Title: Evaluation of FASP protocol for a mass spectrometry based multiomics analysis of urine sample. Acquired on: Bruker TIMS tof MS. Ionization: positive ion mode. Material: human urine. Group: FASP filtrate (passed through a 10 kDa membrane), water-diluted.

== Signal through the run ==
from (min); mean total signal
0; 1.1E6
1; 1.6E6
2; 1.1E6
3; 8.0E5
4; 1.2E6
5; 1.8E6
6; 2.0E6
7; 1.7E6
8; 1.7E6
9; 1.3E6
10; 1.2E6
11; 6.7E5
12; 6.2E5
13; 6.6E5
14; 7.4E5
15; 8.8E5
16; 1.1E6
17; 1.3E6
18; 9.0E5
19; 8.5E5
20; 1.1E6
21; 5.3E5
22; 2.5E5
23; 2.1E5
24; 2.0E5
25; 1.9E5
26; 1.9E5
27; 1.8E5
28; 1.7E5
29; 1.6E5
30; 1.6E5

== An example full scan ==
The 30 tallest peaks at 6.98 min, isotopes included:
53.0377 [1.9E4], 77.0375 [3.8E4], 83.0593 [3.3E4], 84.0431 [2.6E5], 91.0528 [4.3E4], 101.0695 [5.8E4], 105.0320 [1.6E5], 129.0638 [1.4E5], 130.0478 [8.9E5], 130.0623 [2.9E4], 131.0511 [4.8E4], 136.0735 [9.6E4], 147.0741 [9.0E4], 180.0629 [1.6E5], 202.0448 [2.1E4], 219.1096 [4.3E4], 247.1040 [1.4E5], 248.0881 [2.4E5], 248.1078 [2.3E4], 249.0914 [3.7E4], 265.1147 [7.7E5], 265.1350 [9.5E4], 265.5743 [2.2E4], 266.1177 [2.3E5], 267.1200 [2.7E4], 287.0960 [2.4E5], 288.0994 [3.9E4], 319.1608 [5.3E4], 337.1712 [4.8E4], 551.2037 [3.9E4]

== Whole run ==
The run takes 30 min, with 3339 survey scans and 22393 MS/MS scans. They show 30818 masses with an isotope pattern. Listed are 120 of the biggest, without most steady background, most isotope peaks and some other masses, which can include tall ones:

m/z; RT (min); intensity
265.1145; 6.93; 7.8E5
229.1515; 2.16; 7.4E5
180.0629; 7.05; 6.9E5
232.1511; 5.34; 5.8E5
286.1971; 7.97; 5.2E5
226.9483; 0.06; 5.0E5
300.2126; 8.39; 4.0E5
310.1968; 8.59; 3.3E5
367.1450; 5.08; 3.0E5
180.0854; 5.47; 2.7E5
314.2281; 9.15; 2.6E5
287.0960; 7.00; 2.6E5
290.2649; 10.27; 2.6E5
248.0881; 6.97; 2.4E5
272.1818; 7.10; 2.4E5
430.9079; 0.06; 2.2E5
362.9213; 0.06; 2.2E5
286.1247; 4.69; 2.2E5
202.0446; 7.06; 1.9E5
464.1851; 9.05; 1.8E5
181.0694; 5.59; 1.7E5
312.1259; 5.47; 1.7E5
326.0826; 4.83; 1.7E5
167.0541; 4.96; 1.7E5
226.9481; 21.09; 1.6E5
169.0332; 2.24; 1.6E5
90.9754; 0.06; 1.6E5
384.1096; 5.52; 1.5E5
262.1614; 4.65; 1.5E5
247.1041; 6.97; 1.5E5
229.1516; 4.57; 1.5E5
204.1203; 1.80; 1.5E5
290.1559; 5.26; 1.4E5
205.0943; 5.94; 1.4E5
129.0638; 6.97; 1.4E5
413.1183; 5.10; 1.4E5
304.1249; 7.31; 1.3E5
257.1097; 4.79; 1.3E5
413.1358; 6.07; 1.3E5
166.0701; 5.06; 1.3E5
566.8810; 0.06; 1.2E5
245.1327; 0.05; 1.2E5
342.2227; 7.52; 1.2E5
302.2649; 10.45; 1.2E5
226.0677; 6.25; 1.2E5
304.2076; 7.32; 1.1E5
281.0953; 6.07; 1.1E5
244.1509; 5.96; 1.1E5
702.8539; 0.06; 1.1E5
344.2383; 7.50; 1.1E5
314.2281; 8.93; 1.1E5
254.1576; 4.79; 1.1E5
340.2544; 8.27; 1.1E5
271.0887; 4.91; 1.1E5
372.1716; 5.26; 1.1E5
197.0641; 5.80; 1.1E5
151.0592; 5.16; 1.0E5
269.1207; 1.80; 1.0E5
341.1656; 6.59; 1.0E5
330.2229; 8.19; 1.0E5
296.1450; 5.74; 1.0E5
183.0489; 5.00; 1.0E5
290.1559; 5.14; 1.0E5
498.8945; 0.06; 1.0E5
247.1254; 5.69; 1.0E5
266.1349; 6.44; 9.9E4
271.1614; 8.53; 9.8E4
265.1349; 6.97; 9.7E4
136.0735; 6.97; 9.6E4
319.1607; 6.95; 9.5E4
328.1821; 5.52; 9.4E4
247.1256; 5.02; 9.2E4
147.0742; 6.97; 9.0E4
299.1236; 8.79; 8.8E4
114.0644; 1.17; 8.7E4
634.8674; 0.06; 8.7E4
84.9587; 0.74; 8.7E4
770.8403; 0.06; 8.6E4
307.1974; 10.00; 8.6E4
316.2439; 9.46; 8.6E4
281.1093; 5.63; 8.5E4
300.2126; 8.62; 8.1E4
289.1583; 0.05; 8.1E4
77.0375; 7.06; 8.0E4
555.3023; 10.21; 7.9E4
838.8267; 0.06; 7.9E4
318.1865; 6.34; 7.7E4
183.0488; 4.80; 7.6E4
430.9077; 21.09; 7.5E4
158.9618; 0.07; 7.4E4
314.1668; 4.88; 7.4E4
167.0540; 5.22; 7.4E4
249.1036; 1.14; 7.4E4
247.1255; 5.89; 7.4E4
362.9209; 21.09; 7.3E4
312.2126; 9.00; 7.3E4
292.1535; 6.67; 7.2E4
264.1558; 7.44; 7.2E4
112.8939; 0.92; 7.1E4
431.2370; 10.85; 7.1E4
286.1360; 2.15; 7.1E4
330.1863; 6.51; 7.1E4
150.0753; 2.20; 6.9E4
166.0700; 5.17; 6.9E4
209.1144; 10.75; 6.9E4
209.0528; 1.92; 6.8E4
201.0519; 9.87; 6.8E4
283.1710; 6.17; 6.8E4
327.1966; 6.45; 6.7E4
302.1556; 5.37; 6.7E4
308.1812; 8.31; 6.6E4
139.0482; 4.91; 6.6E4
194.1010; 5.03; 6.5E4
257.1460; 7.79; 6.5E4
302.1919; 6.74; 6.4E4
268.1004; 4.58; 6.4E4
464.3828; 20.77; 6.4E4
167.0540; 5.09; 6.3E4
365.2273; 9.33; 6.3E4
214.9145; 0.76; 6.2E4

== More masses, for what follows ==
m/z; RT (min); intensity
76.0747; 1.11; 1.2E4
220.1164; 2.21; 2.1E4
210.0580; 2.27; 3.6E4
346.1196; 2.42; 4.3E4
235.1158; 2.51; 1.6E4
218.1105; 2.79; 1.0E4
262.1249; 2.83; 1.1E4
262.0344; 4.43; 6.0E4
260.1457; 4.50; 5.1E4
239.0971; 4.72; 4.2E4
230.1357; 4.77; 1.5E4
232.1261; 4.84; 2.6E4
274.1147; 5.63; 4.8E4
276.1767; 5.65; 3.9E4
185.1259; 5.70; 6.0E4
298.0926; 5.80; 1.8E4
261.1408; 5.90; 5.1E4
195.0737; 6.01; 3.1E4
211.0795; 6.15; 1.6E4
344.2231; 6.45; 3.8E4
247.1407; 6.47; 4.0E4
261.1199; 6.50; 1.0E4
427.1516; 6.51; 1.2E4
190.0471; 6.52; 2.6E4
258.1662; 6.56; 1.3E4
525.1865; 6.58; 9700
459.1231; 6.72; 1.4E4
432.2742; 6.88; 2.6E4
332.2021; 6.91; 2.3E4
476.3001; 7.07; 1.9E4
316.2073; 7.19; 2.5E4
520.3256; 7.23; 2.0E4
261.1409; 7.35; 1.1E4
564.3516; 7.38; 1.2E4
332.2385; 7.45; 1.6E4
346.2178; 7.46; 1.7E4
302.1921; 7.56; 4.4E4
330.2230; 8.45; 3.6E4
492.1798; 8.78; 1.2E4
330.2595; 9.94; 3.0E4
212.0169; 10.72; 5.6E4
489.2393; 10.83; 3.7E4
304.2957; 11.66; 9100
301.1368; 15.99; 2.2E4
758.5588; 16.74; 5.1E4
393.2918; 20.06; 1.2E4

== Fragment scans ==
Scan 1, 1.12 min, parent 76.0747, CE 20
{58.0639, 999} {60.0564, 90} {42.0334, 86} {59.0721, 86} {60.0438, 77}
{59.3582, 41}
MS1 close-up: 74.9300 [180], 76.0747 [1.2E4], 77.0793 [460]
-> Likely Trimethylamine N-oxide, C[N+](C)(C)[O-] (C3H9NO, [M+H]+). (p = 0.86). Likely class: Organonitrogen compounds.
Ranked candidates for C3H9NO [M+H]+: 0.86 Trimethylamine N-oxide, C[N+](C)(C)[O-]; 0.14 none of these
Fragment ions: 60.0438 C2H6NO+; 58.0639 C3H8N+; 42.0334 C2H4N+

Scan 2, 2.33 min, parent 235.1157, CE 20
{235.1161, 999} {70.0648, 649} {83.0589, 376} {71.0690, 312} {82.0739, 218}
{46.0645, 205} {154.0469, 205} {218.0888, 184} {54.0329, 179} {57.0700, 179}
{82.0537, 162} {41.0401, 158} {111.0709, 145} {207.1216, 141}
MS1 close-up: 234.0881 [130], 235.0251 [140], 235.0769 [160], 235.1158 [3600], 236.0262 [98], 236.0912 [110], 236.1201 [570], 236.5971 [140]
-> Cyclo(his-pro), O=C1C(Cc2cnc[nH]2)N=C(O)C2CCCN12; C11H14N4O2, [M+H]+. No standard was run. (p = 0.93). Likely class: Carboxylic acids and derivatives. A better scan would help confirm this.
Ranked candidates for C11H14N4O2 [M+H]+: 0.93 Cyclo(his-pro), O=C1C(Cc2cnc[nH]2)N=C(O)C2CCCN12; 0.07 none of these
Fragment ions: 235.1161 C11H15N4O2+ (precursor); 218.0888 C11H12N3O2+; 207.1216 C10H15N4O+; 83.0589 C4H7N2+ (piece *Cc1cnc[nH]1); 70.0648 C4H8N+ pyrrolinium (proline/pyrrolidine immonium); 57.0700 C4H9+; 54.0329 C3H4N+; 46.0645 C2H8N+; 41.0401 C3H5+

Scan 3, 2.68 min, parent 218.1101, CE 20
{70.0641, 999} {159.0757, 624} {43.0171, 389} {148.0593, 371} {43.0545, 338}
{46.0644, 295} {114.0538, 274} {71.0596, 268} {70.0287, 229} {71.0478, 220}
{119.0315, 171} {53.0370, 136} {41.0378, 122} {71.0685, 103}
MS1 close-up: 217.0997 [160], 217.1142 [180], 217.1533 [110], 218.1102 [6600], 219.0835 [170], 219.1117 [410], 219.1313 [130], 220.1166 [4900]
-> Likely Acetylcitrulline, CC(=O)NC(CCCNC(N)=O)C(=O)O (C8H15N3O4, [M+H]+). (p = 0.71). Likely class: Carboxylic acids and derivatives.
Ranked candidates for C8H15N3O4 [M+H]+: 0.71 Acetylcitrulline, CC(=O)NC(CCCNC(N)=O)C(=O)O; 0.29 none of these
Fragment ions: 159.0757 C6H11N2O3+ (piece *C(CCCNC(N)=O)C(=O)O); 148.0593 C5H10NO4+; 114.0538 C5H8NO2+; 71.0596 C3H7N2+; 71.0478 C4H7O+; 70.0641 C4H8N+; 70.0287 C3H4NO+; 53.0370 C4H5+; 46.0644 C2H8N+; 43.0545 C3H7+; 43.0171 C2H3O+; 41.0378 C3H5+

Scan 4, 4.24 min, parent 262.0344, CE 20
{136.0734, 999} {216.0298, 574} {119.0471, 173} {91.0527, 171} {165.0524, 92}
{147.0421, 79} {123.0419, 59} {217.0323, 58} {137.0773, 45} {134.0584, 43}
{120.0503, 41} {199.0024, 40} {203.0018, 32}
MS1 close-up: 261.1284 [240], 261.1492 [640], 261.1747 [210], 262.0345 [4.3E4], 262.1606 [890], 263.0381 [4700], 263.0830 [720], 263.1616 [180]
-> Likely tyrosine O-sulfate, NC(Cc1ccc(OS(=O)(=O)O)cc1)C(=O)O (C9H11NO6S, [M+H]+). (p = 0.76). Likely class: Carboxylic acids and derivatives.
Ranked candidates for C9H11NO6S [M+H]+: 0.76 tyrosine O-sulfate, NC(Cc1ccc(OS(=O)(=O)O)cc1)C(=O)O; 0.24 none of these
Fragment ions: 216.0298 C8H10NO4S+; 165.0524 C9H9O3+; 136.0734 C8H10NO+ tyrosine immonium; 134.0584 C8H8NO+; 123.0419 C7H7O2+; 119.0471 C8H7O+; 91.0527 C7H7+ benzyl/tropylium

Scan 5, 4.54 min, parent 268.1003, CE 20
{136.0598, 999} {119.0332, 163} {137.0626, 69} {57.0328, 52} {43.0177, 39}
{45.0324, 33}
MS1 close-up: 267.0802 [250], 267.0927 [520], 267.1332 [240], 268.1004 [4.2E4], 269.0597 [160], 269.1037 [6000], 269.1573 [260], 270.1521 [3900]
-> Likely Adenosine, Nc1ncnc2c1ncn2C1OC(CO)C(O)C1O (C10H13N5O4, [M+H]+). (p = 0.89). Likely class: Purine nucleosides.
Ranked candidates for C10H13N5O4 [M+H]+: 0.89 Adenosine, Nc1ncnc2c1ncn2C1OC(CO)C(O)C1O; 0.11 none of these
Fragment ions: 57.0328 C3H5O+

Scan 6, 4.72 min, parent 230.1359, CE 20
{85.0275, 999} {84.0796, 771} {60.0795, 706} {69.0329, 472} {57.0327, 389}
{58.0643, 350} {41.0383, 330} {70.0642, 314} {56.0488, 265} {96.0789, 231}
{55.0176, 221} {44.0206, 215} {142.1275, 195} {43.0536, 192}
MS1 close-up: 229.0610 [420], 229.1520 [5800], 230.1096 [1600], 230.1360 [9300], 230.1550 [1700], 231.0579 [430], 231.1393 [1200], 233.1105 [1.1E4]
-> CAR 4:1, C11H19NO4, [M+H]+; acylcarnitine by its class-specific fragments. The chain is known only by its carbons and double bonds.
Fragment ions: 96.0789 C6H10N+; 85.0275 C4H5O2+; 84.0796 C5H10N+; 70.0642 C4H8N+; 69.0329 C4H5O+; 60.0795 C3H10N+; 58.0643 C3H8N+; 57.0327 C3H5O+; 56.0488 C3H6N+; 55.0176 C3H3O+; 43.0536 C3H7+; 41.0383 C3H5+

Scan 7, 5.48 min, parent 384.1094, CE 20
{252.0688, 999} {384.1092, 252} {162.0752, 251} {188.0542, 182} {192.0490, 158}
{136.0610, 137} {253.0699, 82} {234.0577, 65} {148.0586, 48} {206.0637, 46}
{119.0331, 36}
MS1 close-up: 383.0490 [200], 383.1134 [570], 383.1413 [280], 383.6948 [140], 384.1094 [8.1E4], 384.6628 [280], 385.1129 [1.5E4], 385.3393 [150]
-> S-N6-succinyladenosine, O=C(O)CC(Nc1ncnc2c1ncn2C1OC(CO)C(O)C1O)C(=O)O; C14H17N5O8, [M+H]+. No standard was run. (p = 0.95). Likely class: Purine nucleosides.
Ranked candidates for C14H17N5O8 [M+H]+: 0.95 S-N6-succinyladenosine, O=C(O)CC(Nc1ncnc2c1ncn2C1OC(CO)C(O)C1O)C(=O)O; 0.05 none of these
Fragment ions: 384.1092 C14H18N5O8+ (precursor); 234.0577 C8H12NO7+; 206.0637 C7H12NO6+; 148.0586 C5H10NO4+

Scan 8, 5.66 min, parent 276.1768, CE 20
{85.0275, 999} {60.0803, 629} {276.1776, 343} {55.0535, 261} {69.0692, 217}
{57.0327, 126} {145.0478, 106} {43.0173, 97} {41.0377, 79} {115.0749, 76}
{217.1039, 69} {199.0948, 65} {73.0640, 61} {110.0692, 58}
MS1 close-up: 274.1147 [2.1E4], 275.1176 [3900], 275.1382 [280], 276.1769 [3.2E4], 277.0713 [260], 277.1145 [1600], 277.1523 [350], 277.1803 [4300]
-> Probably CAR 6:0;O, C13H25NO5, as [M+H]+. (p = 0.74).
Fragment ions: 276.1776 C13H26NO5+ (precursor); 217.1039 C10H17O5+; 199.0948 C10H15O4+; 145.0478 C6H9O4+; 115.0749 C6H11O2+; 85.0275 C4H5O2+; 73.0640 C4H9O+; 69.0692 C5H9+; 60.0803 C3H10N+; 57.0327 C3H5O+; 55.0535 C4H7+; 43.0173 C2H3O+; 41.0377 C3H5+

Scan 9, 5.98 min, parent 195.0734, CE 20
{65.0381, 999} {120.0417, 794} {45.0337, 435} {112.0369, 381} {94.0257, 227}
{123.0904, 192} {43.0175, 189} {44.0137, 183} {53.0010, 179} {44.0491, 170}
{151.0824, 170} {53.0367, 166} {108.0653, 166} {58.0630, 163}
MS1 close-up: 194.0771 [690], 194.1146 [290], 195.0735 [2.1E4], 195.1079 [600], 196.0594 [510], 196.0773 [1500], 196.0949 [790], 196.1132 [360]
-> Likely 4-Aminohippuric acid, Nc1ccc(C(=O)NCC(=O)O)cc1 (C9H10N2O3, [M+H]+). A better scan would help confirm this. (p = 0.71).
Ranked candidates for C9H10N2O3 [M+H]+: 0.71 4-Aminohippuric acid, Nc1ccc(C(=O)NCC(=O)O)cc1; 0.29 none of these
Fragment ions: 123.0904 C7H11N2+; 112.0369 C5H6NO2+; 65.0381 C5H5+; 58.0630 C3H8N+; 53.0367 C4H5+; 53.0010 C3HO+; 45.0337 C2H5O+; 44.0491 C2H6N+; 44.0137 CH2NO+; 43.0175 C2H3O+

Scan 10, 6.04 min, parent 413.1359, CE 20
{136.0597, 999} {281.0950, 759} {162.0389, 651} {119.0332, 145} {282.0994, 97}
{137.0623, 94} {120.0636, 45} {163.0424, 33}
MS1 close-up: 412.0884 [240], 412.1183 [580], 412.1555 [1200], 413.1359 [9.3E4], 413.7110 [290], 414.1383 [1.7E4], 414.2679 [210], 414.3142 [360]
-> Likely N6-Threonylcarbamoyladenosine, CC(O)C(NC(=O)Nc1ncnc2c1ncn2C1OC(CO)C(O)C1O)C(=O)O (C15H20N6O8, [M+H]+). (p = 0.75). Likely class: Purine nucleosides.
Ranked candidates for C15H20N6O8 [M+H]+: 0.75 N6-Threonylcarbamoyladenosine, CC(O)C(NC(=O)Nc1ncnc2c1ncn2C1OC(CO)C(O)C1O)C(=O)O; 0.25 none of these

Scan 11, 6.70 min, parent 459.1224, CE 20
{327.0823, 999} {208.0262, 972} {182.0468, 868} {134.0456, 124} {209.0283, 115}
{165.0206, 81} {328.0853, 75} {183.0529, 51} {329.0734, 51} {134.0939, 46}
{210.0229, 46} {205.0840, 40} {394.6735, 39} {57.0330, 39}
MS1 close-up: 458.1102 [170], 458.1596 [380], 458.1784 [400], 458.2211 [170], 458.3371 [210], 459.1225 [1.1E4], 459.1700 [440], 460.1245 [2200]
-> Likely CSc1nc(NC(=O)NC(C(=O)O)C(C)O)c2ncn(C3OC(CO)C(O)C3O)c2n1 (C16H22N6O8S, [M+H]+). (p = 0.72). Likely class: Purine nucleosides.
Ranked candidates for C16H22N6O8S [M+H]+: 0.72 CSc1nc(NC(=O)NC(C(=O)O)C(C)O)c2ncn(C3OC(CO)C(O)C3O)c2n1; 0.28 none of these

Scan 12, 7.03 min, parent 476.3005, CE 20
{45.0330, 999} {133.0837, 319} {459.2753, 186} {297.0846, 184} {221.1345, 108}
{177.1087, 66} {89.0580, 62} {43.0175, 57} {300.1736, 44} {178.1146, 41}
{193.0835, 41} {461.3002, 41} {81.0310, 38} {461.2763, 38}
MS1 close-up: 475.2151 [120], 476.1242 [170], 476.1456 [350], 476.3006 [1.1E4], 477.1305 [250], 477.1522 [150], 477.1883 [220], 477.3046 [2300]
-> Likely decaethylene glycol, OCCOCCOCCOCCOCCOCCOCCOCCOCCOCCO (C20H42O11, [M+NH4]+). (p = 0.83).
Ranked candidates for C20H42O11 [M+NH4]+: 0.83 decaethylene glycol, OCCOCCOCCOCCOCCOCCOCCOCCOCCOCCO; 0.17 none of these
Fragment ions: 459.2753 C20H43O11+; 193.0835 C11H13O3+; 133.0837 C6H13O3+ (piece *CCOCCOCCO); 89.0580 C4H9O2+ (piece *CCOCCO); 45.0330 C2H5O+; 43.0175 C2H3O+

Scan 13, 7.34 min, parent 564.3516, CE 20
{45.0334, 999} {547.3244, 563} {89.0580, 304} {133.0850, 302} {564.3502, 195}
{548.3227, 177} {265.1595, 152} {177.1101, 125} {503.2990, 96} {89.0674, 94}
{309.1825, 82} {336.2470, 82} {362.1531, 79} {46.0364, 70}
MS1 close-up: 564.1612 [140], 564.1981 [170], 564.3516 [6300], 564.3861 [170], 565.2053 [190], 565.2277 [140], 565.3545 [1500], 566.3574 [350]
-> Likely dodecaethylene glycol, OCCOCCOCCOCCOCCOCCOCCOCCOCCOCCOCCOCCO (C24H50O13, [M+NH4]+). (p = 0.83). Likely class: Organooxygen compounds.
Ranked candidates for C24H50O13 [M+NH4]+: 0.83 dodecaethylene glycol, OCCOCCOCCOCCOCCOCCOCCOCCOCCOCCOCCOCCO; 0.17 none of these
Fragment ions: 564.3502 C24H54NO13+ (precursor); 548.3227 C23H50NO13+; 547.3244 C24H51O13+; 503.2990 C22H47O12+ (piece *OCCOCCOCCOCCOCCOCCOCCOCCOCCOCCOCCO); 309.1825 C21H25O2+; 265.1595 C19H21O+; 177.1101 C8H17O4+ (piece *CCOCCOCCOCCO); 133.0850 C6H13O3+ (piece *CCOCCOCCO); 89.0580 C4H9O2+ (piece *CCOCCO); 45.0334 C2H5O+

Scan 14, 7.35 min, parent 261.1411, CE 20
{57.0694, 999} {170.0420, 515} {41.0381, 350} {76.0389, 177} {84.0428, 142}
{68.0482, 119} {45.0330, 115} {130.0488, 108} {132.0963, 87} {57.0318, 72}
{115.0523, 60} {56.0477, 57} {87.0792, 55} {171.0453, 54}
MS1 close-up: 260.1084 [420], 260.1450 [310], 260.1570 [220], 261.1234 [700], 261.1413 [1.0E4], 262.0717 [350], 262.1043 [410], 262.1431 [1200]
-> [M+H]+ of C11H20N2O5; best candidate, uncertain: 5-amino-2-[(2-butoxyacetyl)amino]-5-oxopentanoic acid, CCCCOCC(=O)NC(CCC(N)=O)C(=O)O. (p = 0.62).
Ranked candidates for C11H20N2O5 [M+H]+: 0.62 5-amino-2-[(2-butoxyacetyl)amino]-5-oxopentanoic acid, CCCCOCC(=O)NC(CCC(N)=O)C(=O)O; 0.38 none of these
Fragment ions: 130.0488 C5H8NO3+; 115.0523 C9H7+; 87.0792 C5H11O+; 84.0428 C4H6NO+; 76.0389 C2H6NO2+; 68.0482 C4H6N+; 57.0694 C4H9+; 57.0318 C3H5O+; 56.0477 C3H6N+; 45.0330 C2H5O+; 41.0381 C3H5+

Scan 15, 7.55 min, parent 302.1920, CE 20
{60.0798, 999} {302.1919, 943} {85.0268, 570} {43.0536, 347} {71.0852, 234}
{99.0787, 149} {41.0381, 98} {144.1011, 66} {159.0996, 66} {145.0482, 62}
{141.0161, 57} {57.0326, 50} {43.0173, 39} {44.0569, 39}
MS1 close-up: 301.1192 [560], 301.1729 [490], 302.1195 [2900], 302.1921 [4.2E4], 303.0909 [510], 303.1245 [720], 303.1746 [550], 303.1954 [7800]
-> Probably CAR 8:1;O, C15H27NO5, as [M+H]+. (p = 0.74).
Fragment ions: 302.1919 C15H28NO5+ (precursor); 159.0996 C8H15O3+; 145.0482 C6H9O4+; 144.1011 C7H14NO2+; 141.0161 C6H5O4+; 99.0787 C6H11O+; 85.0268 C4H5O2+; 71.0852 C5H11+; 60.0798 C3H10N+; 57.0326 C3H5O+; 43.0536 C3H7+; 41.0381 C3H5+

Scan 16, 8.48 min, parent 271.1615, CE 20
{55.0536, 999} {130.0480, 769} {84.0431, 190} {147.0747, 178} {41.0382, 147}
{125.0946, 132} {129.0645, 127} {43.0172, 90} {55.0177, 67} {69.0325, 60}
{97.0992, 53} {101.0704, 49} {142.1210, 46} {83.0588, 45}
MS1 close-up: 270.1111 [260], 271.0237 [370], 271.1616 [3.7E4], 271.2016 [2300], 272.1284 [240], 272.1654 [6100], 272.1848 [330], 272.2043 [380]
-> Tentatively the lipid FA 8:1 amide of glutamine (C13H22N2O4, [M+H]+). (p = 0.54).
Fragment ions: 147.0747 C5H11N2O3+; 142.1210 C8H16NO+; 130.0480 C5H8NO3+; 129.0645 C5H9N2O2+; 125.0946 C8H13O+; 101.0704 C4H9N2O+; 97.0992 C7H13+; 84.0431 C4H6NO+; 83.0588 C4H7N2+; 69.0325 C4H5O+; 55.0536 C4H7+; 55.0177 C3H3O+; 43.0172 C2H3O+; 41.0382 C3H5+

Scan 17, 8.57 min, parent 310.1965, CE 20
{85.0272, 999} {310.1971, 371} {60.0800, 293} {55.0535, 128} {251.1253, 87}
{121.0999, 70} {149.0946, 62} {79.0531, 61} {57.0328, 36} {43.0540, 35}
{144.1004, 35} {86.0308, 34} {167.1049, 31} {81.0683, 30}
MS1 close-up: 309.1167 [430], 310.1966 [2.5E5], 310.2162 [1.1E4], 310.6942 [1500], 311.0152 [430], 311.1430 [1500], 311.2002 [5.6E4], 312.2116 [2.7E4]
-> Tentatively the lipid CAR 10:3 (C17H27NO4, [M+H]+). (p = 0.56).
Fragment ions: 310.1971 C17H28NO4+ (precursor); 251.1253 C14H19O4+; 149.0946 C10H13O+; 121.0999 C9H13+; 85.0272 C4H5O2+; 79.0531 C6H7+; 60.0800 C3H10N+; 55.0535 C4H7+

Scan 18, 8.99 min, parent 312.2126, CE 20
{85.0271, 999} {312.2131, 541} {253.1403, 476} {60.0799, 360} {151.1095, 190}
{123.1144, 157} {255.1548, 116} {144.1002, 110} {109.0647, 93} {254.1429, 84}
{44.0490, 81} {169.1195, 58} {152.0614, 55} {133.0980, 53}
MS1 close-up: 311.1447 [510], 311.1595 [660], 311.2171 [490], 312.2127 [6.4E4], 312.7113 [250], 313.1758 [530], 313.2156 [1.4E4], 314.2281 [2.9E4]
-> Probably CAR 10:2, C17H29NO4, as [M+H]+. (p = 0.72).
Fragment ions: 312.2131 C17H30NO4+ (precursor); 255.1548 C14H23O4+; 253.1403 C14H21O4+; 169.1195 C10H17O2+; 151.1095 C10H15O+; 144.1002 C7H14NO2+; 123.1144 C9H15+; 109.0647 C7H9O+; 85.0271 C4H5O2+; 60.0799 C3H10N+; 44.0490 C2H6N+

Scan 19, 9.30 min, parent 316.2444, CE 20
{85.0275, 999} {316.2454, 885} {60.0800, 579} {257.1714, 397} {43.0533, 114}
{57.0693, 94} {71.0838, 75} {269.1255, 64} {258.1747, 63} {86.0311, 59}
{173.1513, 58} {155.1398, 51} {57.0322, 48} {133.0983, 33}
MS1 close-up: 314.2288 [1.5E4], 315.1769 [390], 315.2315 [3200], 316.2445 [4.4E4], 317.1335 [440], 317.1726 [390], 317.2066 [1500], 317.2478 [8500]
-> [M+H]+ of CAR 10:0, C17H33NO4 (rule-based lipid annotation). Branching and the place of the chain on the backbone are not determined.
Fragment ions: 316.2454 C17H34NO4+ (precursor); 257.1714 C14H25O4+; 173.1513 C10H21O2+; 85.0275 C4H5O2+; 71.0838 C5H11+; 60.0800 C3H10N+; 57.0693 C4H9+; 57.0322 C3H5O+; 43.0533 C3H7+

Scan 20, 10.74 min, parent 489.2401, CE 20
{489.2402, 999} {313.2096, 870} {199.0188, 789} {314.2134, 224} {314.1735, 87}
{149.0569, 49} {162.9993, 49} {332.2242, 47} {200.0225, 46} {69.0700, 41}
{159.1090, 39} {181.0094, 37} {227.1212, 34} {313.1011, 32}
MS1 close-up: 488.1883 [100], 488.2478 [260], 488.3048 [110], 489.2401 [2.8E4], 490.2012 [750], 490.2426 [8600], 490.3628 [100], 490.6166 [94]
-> [M+Na]+ of C25H38O8; probably Androsterone glucuronide, CC12CCC3C(CCC4CC(OC5OC(C(=O)O)C(O)C(O)C5O)CCC43C)C1CCC2=O or a near isomer. (p = 0.85). Likely class: Steroids and steroid derivatives.
Fragment ions: 489.2402 C25H38NaO8+ (precursor); 313.2096 C19H30NaO2+; 181.0094 C6H6NaO5+; 162.9993 C6H4NaO4+; 149.0569 C7H10NaO2+; 69.0700 C5H9+

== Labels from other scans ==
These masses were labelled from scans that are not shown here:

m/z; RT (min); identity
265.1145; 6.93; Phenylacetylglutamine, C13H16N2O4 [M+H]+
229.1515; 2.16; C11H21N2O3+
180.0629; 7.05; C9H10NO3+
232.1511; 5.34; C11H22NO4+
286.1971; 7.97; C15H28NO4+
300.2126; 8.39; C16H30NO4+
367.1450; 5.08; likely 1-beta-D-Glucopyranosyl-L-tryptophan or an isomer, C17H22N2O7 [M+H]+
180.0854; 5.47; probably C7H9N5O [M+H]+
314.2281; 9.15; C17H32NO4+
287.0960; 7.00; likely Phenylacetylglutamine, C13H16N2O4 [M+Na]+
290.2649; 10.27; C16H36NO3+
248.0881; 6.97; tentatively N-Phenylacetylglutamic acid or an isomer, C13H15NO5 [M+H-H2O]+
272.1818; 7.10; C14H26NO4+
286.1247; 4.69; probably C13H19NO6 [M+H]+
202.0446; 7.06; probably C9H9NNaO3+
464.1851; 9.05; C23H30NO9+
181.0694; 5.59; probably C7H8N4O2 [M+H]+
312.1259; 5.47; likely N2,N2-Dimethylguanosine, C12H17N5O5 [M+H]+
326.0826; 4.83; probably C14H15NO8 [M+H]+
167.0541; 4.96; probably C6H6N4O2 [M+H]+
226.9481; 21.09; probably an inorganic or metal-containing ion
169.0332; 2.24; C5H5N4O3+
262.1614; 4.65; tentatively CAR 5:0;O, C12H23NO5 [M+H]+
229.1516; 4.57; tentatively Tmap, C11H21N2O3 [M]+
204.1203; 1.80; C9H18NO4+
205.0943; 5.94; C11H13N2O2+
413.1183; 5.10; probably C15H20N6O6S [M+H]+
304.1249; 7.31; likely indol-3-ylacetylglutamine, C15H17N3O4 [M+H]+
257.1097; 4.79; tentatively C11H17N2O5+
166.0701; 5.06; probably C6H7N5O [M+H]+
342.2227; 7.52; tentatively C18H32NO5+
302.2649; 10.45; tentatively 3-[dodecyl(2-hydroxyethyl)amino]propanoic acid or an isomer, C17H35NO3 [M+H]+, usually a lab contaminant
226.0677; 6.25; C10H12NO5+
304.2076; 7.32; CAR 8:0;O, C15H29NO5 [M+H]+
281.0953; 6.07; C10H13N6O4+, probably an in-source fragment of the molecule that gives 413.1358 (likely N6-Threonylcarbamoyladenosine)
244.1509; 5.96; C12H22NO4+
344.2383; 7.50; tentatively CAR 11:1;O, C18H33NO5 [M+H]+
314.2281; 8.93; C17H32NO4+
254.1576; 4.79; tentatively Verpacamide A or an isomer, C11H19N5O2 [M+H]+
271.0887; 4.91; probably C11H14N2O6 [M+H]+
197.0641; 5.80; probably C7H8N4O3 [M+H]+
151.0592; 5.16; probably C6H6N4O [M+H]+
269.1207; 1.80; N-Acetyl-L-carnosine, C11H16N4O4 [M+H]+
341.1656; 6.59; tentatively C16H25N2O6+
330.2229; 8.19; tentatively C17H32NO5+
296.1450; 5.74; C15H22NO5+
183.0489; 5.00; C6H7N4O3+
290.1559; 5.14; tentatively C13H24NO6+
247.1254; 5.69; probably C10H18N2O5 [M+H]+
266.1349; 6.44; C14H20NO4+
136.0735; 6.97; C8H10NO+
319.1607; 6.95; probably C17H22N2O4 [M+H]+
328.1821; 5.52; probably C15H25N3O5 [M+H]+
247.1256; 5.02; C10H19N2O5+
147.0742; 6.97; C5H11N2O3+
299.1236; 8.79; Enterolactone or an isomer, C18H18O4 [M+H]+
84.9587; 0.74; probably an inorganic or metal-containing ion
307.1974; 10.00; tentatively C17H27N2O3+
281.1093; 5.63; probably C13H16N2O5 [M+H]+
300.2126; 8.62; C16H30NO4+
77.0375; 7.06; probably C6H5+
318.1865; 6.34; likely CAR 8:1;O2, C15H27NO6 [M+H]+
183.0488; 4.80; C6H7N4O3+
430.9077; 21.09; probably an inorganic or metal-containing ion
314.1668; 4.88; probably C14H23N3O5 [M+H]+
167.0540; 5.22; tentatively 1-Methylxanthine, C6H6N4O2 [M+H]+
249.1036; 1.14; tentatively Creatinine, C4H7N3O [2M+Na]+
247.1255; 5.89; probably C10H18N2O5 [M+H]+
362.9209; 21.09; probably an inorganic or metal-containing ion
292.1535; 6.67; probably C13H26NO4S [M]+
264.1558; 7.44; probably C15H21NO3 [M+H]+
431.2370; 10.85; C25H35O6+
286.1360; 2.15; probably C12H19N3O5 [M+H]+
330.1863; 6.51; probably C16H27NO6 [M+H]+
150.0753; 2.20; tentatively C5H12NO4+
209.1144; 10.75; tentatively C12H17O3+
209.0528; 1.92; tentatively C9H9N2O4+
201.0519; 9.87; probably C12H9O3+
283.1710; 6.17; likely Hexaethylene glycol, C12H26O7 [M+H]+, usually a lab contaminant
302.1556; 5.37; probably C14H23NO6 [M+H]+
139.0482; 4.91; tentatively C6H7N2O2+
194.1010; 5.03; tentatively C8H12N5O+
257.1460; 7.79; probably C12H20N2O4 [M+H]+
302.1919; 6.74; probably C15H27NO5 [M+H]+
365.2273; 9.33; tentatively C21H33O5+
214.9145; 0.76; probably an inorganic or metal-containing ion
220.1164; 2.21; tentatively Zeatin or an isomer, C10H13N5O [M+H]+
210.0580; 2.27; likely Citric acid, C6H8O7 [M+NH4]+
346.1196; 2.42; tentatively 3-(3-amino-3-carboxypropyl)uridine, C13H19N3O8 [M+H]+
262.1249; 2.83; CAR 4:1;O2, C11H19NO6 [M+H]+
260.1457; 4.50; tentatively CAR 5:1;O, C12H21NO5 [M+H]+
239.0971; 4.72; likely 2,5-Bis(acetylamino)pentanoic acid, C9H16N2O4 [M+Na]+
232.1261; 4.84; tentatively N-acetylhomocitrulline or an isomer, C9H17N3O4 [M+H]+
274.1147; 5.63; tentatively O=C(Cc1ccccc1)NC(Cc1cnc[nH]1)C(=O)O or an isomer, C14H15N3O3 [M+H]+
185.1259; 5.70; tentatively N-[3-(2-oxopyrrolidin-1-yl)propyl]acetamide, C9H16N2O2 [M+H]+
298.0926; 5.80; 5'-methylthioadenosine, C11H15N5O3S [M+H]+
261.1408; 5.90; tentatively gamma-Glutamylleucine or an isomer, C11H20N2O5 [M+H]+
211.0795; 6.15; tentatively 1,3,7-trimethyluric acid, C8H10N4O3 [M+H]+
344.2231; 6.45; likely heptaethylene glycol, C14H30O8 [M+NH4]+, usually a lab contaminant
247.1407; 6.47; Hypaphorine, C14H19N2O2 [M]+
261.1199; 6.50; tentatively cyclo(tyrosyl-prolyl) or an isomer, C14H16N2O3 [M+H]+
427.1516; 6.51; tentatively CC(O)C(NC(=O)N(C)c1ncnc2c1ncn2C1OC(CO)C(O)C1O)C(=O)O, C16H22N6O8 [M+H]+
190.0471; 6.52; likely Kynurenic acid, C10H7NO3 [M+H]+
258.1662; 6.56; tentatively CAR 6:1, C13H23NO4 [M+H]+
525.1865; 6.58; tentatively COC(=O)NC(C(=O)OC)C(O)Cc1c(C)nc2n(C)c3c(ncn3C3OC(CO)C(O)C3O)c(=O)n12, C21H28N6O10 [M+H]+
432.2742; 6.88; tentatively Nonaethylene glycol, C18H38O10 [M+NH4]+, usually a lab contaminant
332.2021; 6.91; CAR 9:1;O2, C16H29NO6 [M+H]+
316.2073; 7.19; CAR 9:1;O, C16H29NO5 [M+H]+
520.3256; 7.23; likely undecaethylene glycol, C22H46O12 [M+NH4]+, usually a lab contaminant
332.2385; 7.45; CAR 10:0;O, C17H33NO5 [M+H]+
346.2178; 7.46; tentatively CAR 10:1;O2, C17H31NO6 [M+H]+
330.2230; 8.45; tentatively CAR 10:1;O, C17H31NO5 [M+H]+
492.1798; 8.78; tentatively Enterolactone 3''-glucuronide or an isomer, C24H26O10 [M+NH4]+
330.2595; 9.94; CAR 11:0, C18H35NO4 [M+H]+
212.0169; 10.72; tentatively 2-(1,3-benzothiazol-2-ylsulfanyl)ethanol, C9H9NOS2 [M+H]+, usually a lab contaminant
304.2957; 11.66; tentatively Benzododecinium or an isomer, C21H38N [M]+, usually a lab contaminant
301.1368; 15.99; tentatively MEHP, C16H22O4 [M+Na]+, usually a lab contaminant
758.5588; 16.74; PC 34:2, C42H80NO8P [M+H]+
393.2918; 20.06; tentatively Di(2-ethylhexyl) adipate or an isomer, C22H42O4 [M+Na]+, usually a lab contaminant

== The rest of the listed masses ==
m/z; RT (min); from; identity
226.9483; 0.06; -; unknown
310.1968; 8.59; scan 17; tentatively CAR 10:3, C17H27NO4 [M+H]+
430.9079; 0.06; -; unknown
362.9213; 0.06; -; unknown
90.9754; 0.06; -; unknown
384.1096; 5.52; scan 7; S-N6-succinyladenosine, C14H17N5O8 [M+H]+
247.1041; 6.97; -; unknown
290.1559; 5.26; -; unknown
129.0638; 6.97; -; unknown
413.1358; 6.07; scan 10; likely N6-Threonylcarbamoyladenosine, C15H20N6O8 [M+H]+
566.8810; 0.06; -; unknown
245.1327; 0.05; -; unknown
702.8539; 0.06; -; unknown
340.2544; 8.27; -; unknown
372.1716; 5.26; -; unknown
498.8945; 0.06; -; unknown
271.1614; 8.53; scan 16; tentatively FA 8:1 amide of glutamine, C13H22N2O4 [M+H]+
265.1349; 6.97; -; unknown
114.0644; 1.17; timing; probably [M+H]+ of the molecule that gives 249.1036 (tentatively Creatinine)
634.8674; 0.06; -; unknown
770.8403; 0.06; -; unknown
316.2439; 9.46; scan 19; CAR 10:0, C17H33NO4 [M+H]+
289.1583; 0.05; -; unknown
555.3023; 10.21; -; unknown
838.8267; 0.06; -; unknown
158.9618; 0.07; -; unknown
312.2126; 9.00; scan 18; likely CAR 10:2, C17H29NO4 [M+H]+
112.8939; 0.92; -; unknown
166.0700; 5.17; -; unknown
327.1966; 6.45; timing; probably [M+H]+ of the molecule that gives 344.2231 (likely heptaethylene glycol), usually a lab contaminant
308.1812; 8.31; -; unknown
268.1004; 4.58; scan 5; likely Adenosine, C10H13N5O4 [M+H]+
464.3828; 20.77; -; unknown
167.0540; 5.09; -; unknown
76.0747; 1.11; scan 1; likely Trimethylamine N-oxide, C3H9NO [M+H]+
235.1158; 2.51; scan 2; likely Cyclo(his-pro), C11H14N4O2 [M+H]+
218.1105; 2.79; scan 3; likely Acetylcitrulline, C8H15N3O4 [M+H]+
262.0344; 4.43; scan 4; likely tyrosine O-sulfate, C9H11NO6S [M+H]+
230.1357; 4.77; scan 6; CAR 4:1, C11H19NO4 [M+H]+
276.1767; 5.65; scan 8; likely CAR 6:0;O, C13H25NO5 [M+H]+
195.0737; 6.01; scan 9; likely 4-Aminohippuric acid, C9H10N2O3 [M+H]+
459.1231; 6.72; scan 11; likely CSc1nc(NC(=O)NC(C(=O)O)C(C)O)c2ncn(C3OC(CO)C(O)C3O)c2n1, C16H22N6O8S [M+H]+
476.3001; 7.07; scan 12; likely decaethylene glycol, C20H42O11 [M+NH4]+, usually a lab contaminant
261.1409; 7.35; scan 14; tentatively 5-amino-2-[(2-butoxyacetyl)amino]-5-oxopentanoic acid, C11H20N2O5 [M+H]+
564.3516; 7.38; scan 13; likely dodecaethylene glycol, C24H50O13 [M+NH4]+, usually a lab contaminant
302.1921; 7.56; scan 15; likely CAR 8:1;O, C15H27NO5 [M+H]+
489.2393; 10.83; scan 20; likely Androsterone glucuronide or an isomer, C25H38O8 [M+Na]+

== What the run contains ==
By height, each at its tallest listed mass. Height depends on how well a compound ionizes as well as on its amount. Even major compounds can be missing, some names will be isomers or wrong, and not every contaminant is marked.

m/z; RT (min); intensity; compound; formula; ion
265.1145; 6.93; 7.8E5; Phenylacetylglutamine; C13H16N2O4; [M+H]+
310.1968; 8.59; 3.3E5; tentatively CAR 10:3; C17H27NO4; [M+H]+
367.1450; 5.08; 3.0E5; likely 1-beta-D-Glucopyranosyl-L-tryptophan or an isomer; C17H22N2O7; [M+H]+
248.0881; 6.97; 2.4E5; tentatively N-Phenylacetylglutamic acid or an isomer; C13H15NO5; [M+H-H2O]+
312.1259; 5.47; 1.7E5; likely N2,N2-Dimethylguanosine; C12H17N5O5; [M+H]+
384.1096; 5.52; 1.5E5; S-N6-succinyladenosine; C14H17N5O8; [M+H]+
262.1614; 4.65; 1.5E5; tentatively CAR 5:0;O; C12H23NO5; [M+H]+
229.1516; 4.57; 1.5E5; tentatively Tmap; C11H21N2O3; [M]+
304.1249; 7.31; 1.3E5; likely indol-3-ylacetylglutamine; C15H17N3O4; [M+H]+
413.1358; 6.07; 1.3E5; likely N6-Threonylcarbamoyladenosine; C15H20N6O8; [M+H]+
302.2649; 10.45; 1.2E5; tentatively 3-[dodecyl(2-hydroxyethyl)amino]propanoic acid or an isomer, usually a lab contaminant; C17H35NO3; [M+H]+
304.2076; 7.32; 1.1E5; CAR 8:0;O; C15H29NO5; [M+H]+
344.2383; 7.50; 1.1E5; tentatively CAR 11:1;O; C18H33NO5; [M+H]+
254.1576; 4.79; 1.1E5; tentatively Verpacamide A or an isomer; C11H19N5O2; [M+H]+
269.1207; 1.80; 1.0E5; N-Acetyl-L-carnosine; C11H16N4O4; [M+H]+
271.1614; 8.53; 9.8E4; tentatively FA 8:1 amide of glutamine; C13H22N2O4; [M+H]+
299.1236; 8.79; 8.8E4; Enterolactone or an isomer; C18H18O4; [M+H]+
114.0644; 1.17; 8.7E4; tentatively Creatinine; C4H7N3O; probably [M+H]+
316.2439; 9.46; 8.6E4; CAR 10:0; C17H33NO4; [M+H]+
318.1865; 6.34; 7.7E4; likely CAR 8:1;O2; C15H27NO6; [M+H]+
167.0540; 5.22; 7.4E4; tentatively 1-Methylxanthine; C6H6N4O2; [M+H]+
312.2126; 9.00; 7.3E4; likely CAR 10:2; C17H29NO4; [M+H]+
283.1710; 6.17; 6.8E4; likely Hexaethylene glycol, usually a lab contaminant; C12H26O7; [M+H]+
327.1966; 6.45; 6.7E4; likely heptaethylene glycol, usually a lab contaminant; C14H30O8; probably [M+H]+
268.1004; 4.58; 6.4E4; likely Adenosine; C10H13N5O4; [M+H]+
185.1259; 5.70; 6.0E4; tentatively N-[3-(2-oxopyrrolidin-1-yl)propyl]acetamide; C9H16N2O2; [M+H]+
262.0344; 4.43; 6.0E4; likely tyrosine O-sulfate; C9H11NO6S; [M+H]+
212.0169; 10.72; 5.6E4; tentatively 2-(1,3-benzothiazol-2-ylsulfanyl)ethanol, usually a lab contaminant; C9H9NOS2; [M+H]+
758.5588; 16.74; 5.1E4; PC 34:2; C42H80NO8P; [M+H]+
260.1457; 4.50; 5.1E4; tentatively CAR 5:1;O; C12H21NO5; [M+H]+
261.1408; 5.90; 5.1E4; tentatively gamma-Glutamylleucine or an isomer; C11H20N2O5; [M+H]+
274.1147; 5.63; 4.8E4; tentatively O=C(Cc1ccccc1)NC(Cc1cnc[nH]1)C(=O)O or an isomer; C14H15N3O3; [M+H]+
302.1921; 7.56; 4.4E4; likely CAR 8:1;O; C15H27NO5; [M+H]+
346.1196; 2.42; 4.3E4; tentatively 3-(3-amino-3-carboxypropyl)uridine; C13H19N3O8; [M+H]+
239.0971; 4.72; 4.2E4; likely 2,5-Bis(acetylamino)pentanoic acid; C9H16N2O4; [M+Na]+
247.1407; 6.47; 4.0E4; Hypaphorine; C14H19N2O2; [M]+
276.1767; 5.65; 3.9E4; likely CAR 6:0;O; C13H25NO5; [M+H]+
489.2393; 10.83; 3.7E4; likely Androsterone glucuronide or an isomer; C25H38O8; [M+Na]+
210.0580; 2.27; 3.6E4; likely Citric acid; C6H8O7; [M+NH4]+
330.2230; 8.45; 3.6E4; tentatively CAR 10:1;O; C17H31NO5; [M+H]+
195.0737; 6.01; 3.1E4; likely 4-Aminohippuric acid; C9H10N2O3; [M+H]+
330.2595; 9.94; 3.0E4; CAR 11:0; C18H35NO4; [M+H]+
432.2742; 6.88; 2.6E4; tentatively Nonaethylene glycol, usually a lab contaminant; C18H38O10; [M+NH4]+
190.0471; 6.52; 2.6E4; likely Kynurenic acid; C10H7NO3; [M+H]+
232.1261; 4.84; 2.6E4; tentatively N-acetylhomocitrulline or an isomer; C9H17N3O4; [M+H]+
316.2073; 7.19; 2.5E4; CAR 9:1;O; C16H29NO5; [M+H]+
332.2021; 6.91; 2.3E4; CAR 9:1;O2; C16H29NO6; [M+H]+
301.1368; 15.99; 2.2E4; tentatively MEHP, usually a lab contaminant; C16H22O4; [M+Na]+
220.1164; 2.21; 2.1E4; tentatively Zeatin or an isomer; C10H13N5O; [M+H]+
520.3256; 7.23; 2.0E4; likely undecaethylene glycol, usually a lab contaminant; C22H46O12; [M+NH4]+
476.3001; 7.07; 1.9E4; likely decaethylene glycol, usually a lab contaminant; C20H42O11; [M+NH4]+
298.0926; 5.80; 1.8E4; 5'-methylthioadenosine; C11H15N5O3S; [M+H]+
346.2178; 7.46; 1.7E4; tentatively CAR 10:1;O2; C17H31NO6; [M+H]+
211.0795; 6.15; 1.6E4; tentatively 1,3,7-trimethyluric acid; C8H10N4O3; [M+H]+
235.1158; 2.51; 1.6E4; likely Cyclo(his-pro); C11H14N4O2; [M+H]+
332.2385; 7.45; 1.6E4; CAR 10:0;O; C17H33NO5; [M+H]+
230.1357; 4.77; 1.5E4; CAR 4:1; C11H19NO4; [M+H]+
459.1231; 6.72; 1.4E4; likely CSc1nc(NC(=O)NC(C(=O)O)C(C)O)c2ncn(C3OC(CO)C(O)C3O)c2n1; C16H22N6O8S; [M+H]+
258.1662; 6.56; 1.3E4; tentatively CAR 6:1; C13H23NO4; [M+H]+
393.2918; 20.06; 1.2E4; tentatively Di(2-ethylhexyl) adipate or an isomer, usually a lab contaminant; C22H42O4; [M+Na]+
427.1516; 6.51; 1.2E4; tentatively CC(O)C(NC(=O)N(C)c1ncnc2c1ncn2C1OC(CO)C(O)C1O)C(=O)O; C16H22N6O8; [M+H]+
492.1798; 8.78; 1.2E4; tentatively Enterolactone 3''-glucuronide or an isomer; C24H26O10; [M+NH4]+
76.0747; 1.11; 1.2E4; likely Trimethylamine N-oxide; C3H9NO; [M+H]+
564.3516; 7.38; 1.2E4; likely dodecaethylene glycol, usually a lab contaminant; C24H50O13; [M+NH4]+
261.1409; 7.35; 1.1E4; tentatively 5-amino-2-[(2-butoxyacetyl)amino]-5-oxopentanoic acid; C11H20N2O5; [M+H]+
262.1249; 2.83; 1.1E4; CAR 4:1;O2; C11H19NO6; [M+H]+
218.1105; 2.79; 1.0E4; likely Acetylcitrulline; C8H15N3O4; [M+H]+
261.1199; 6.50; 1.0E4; tentatively cyclo(tyrosyl-prolyl) or an isomer; C14H16N2O3; [M+H]+
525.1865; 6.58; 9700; tentatively COC(=O)NC(C(=O)OC)C(O)Cc1c(C)nc2n(C)c3c(ncn3C3OC(CO)C(O)C3O)c(=O)n12; C21H28N6O10; [M+H]+
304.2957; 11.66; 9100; tentatively Benzododecinium or an isomer, usually a lab contaminant; C21H38N; [M]+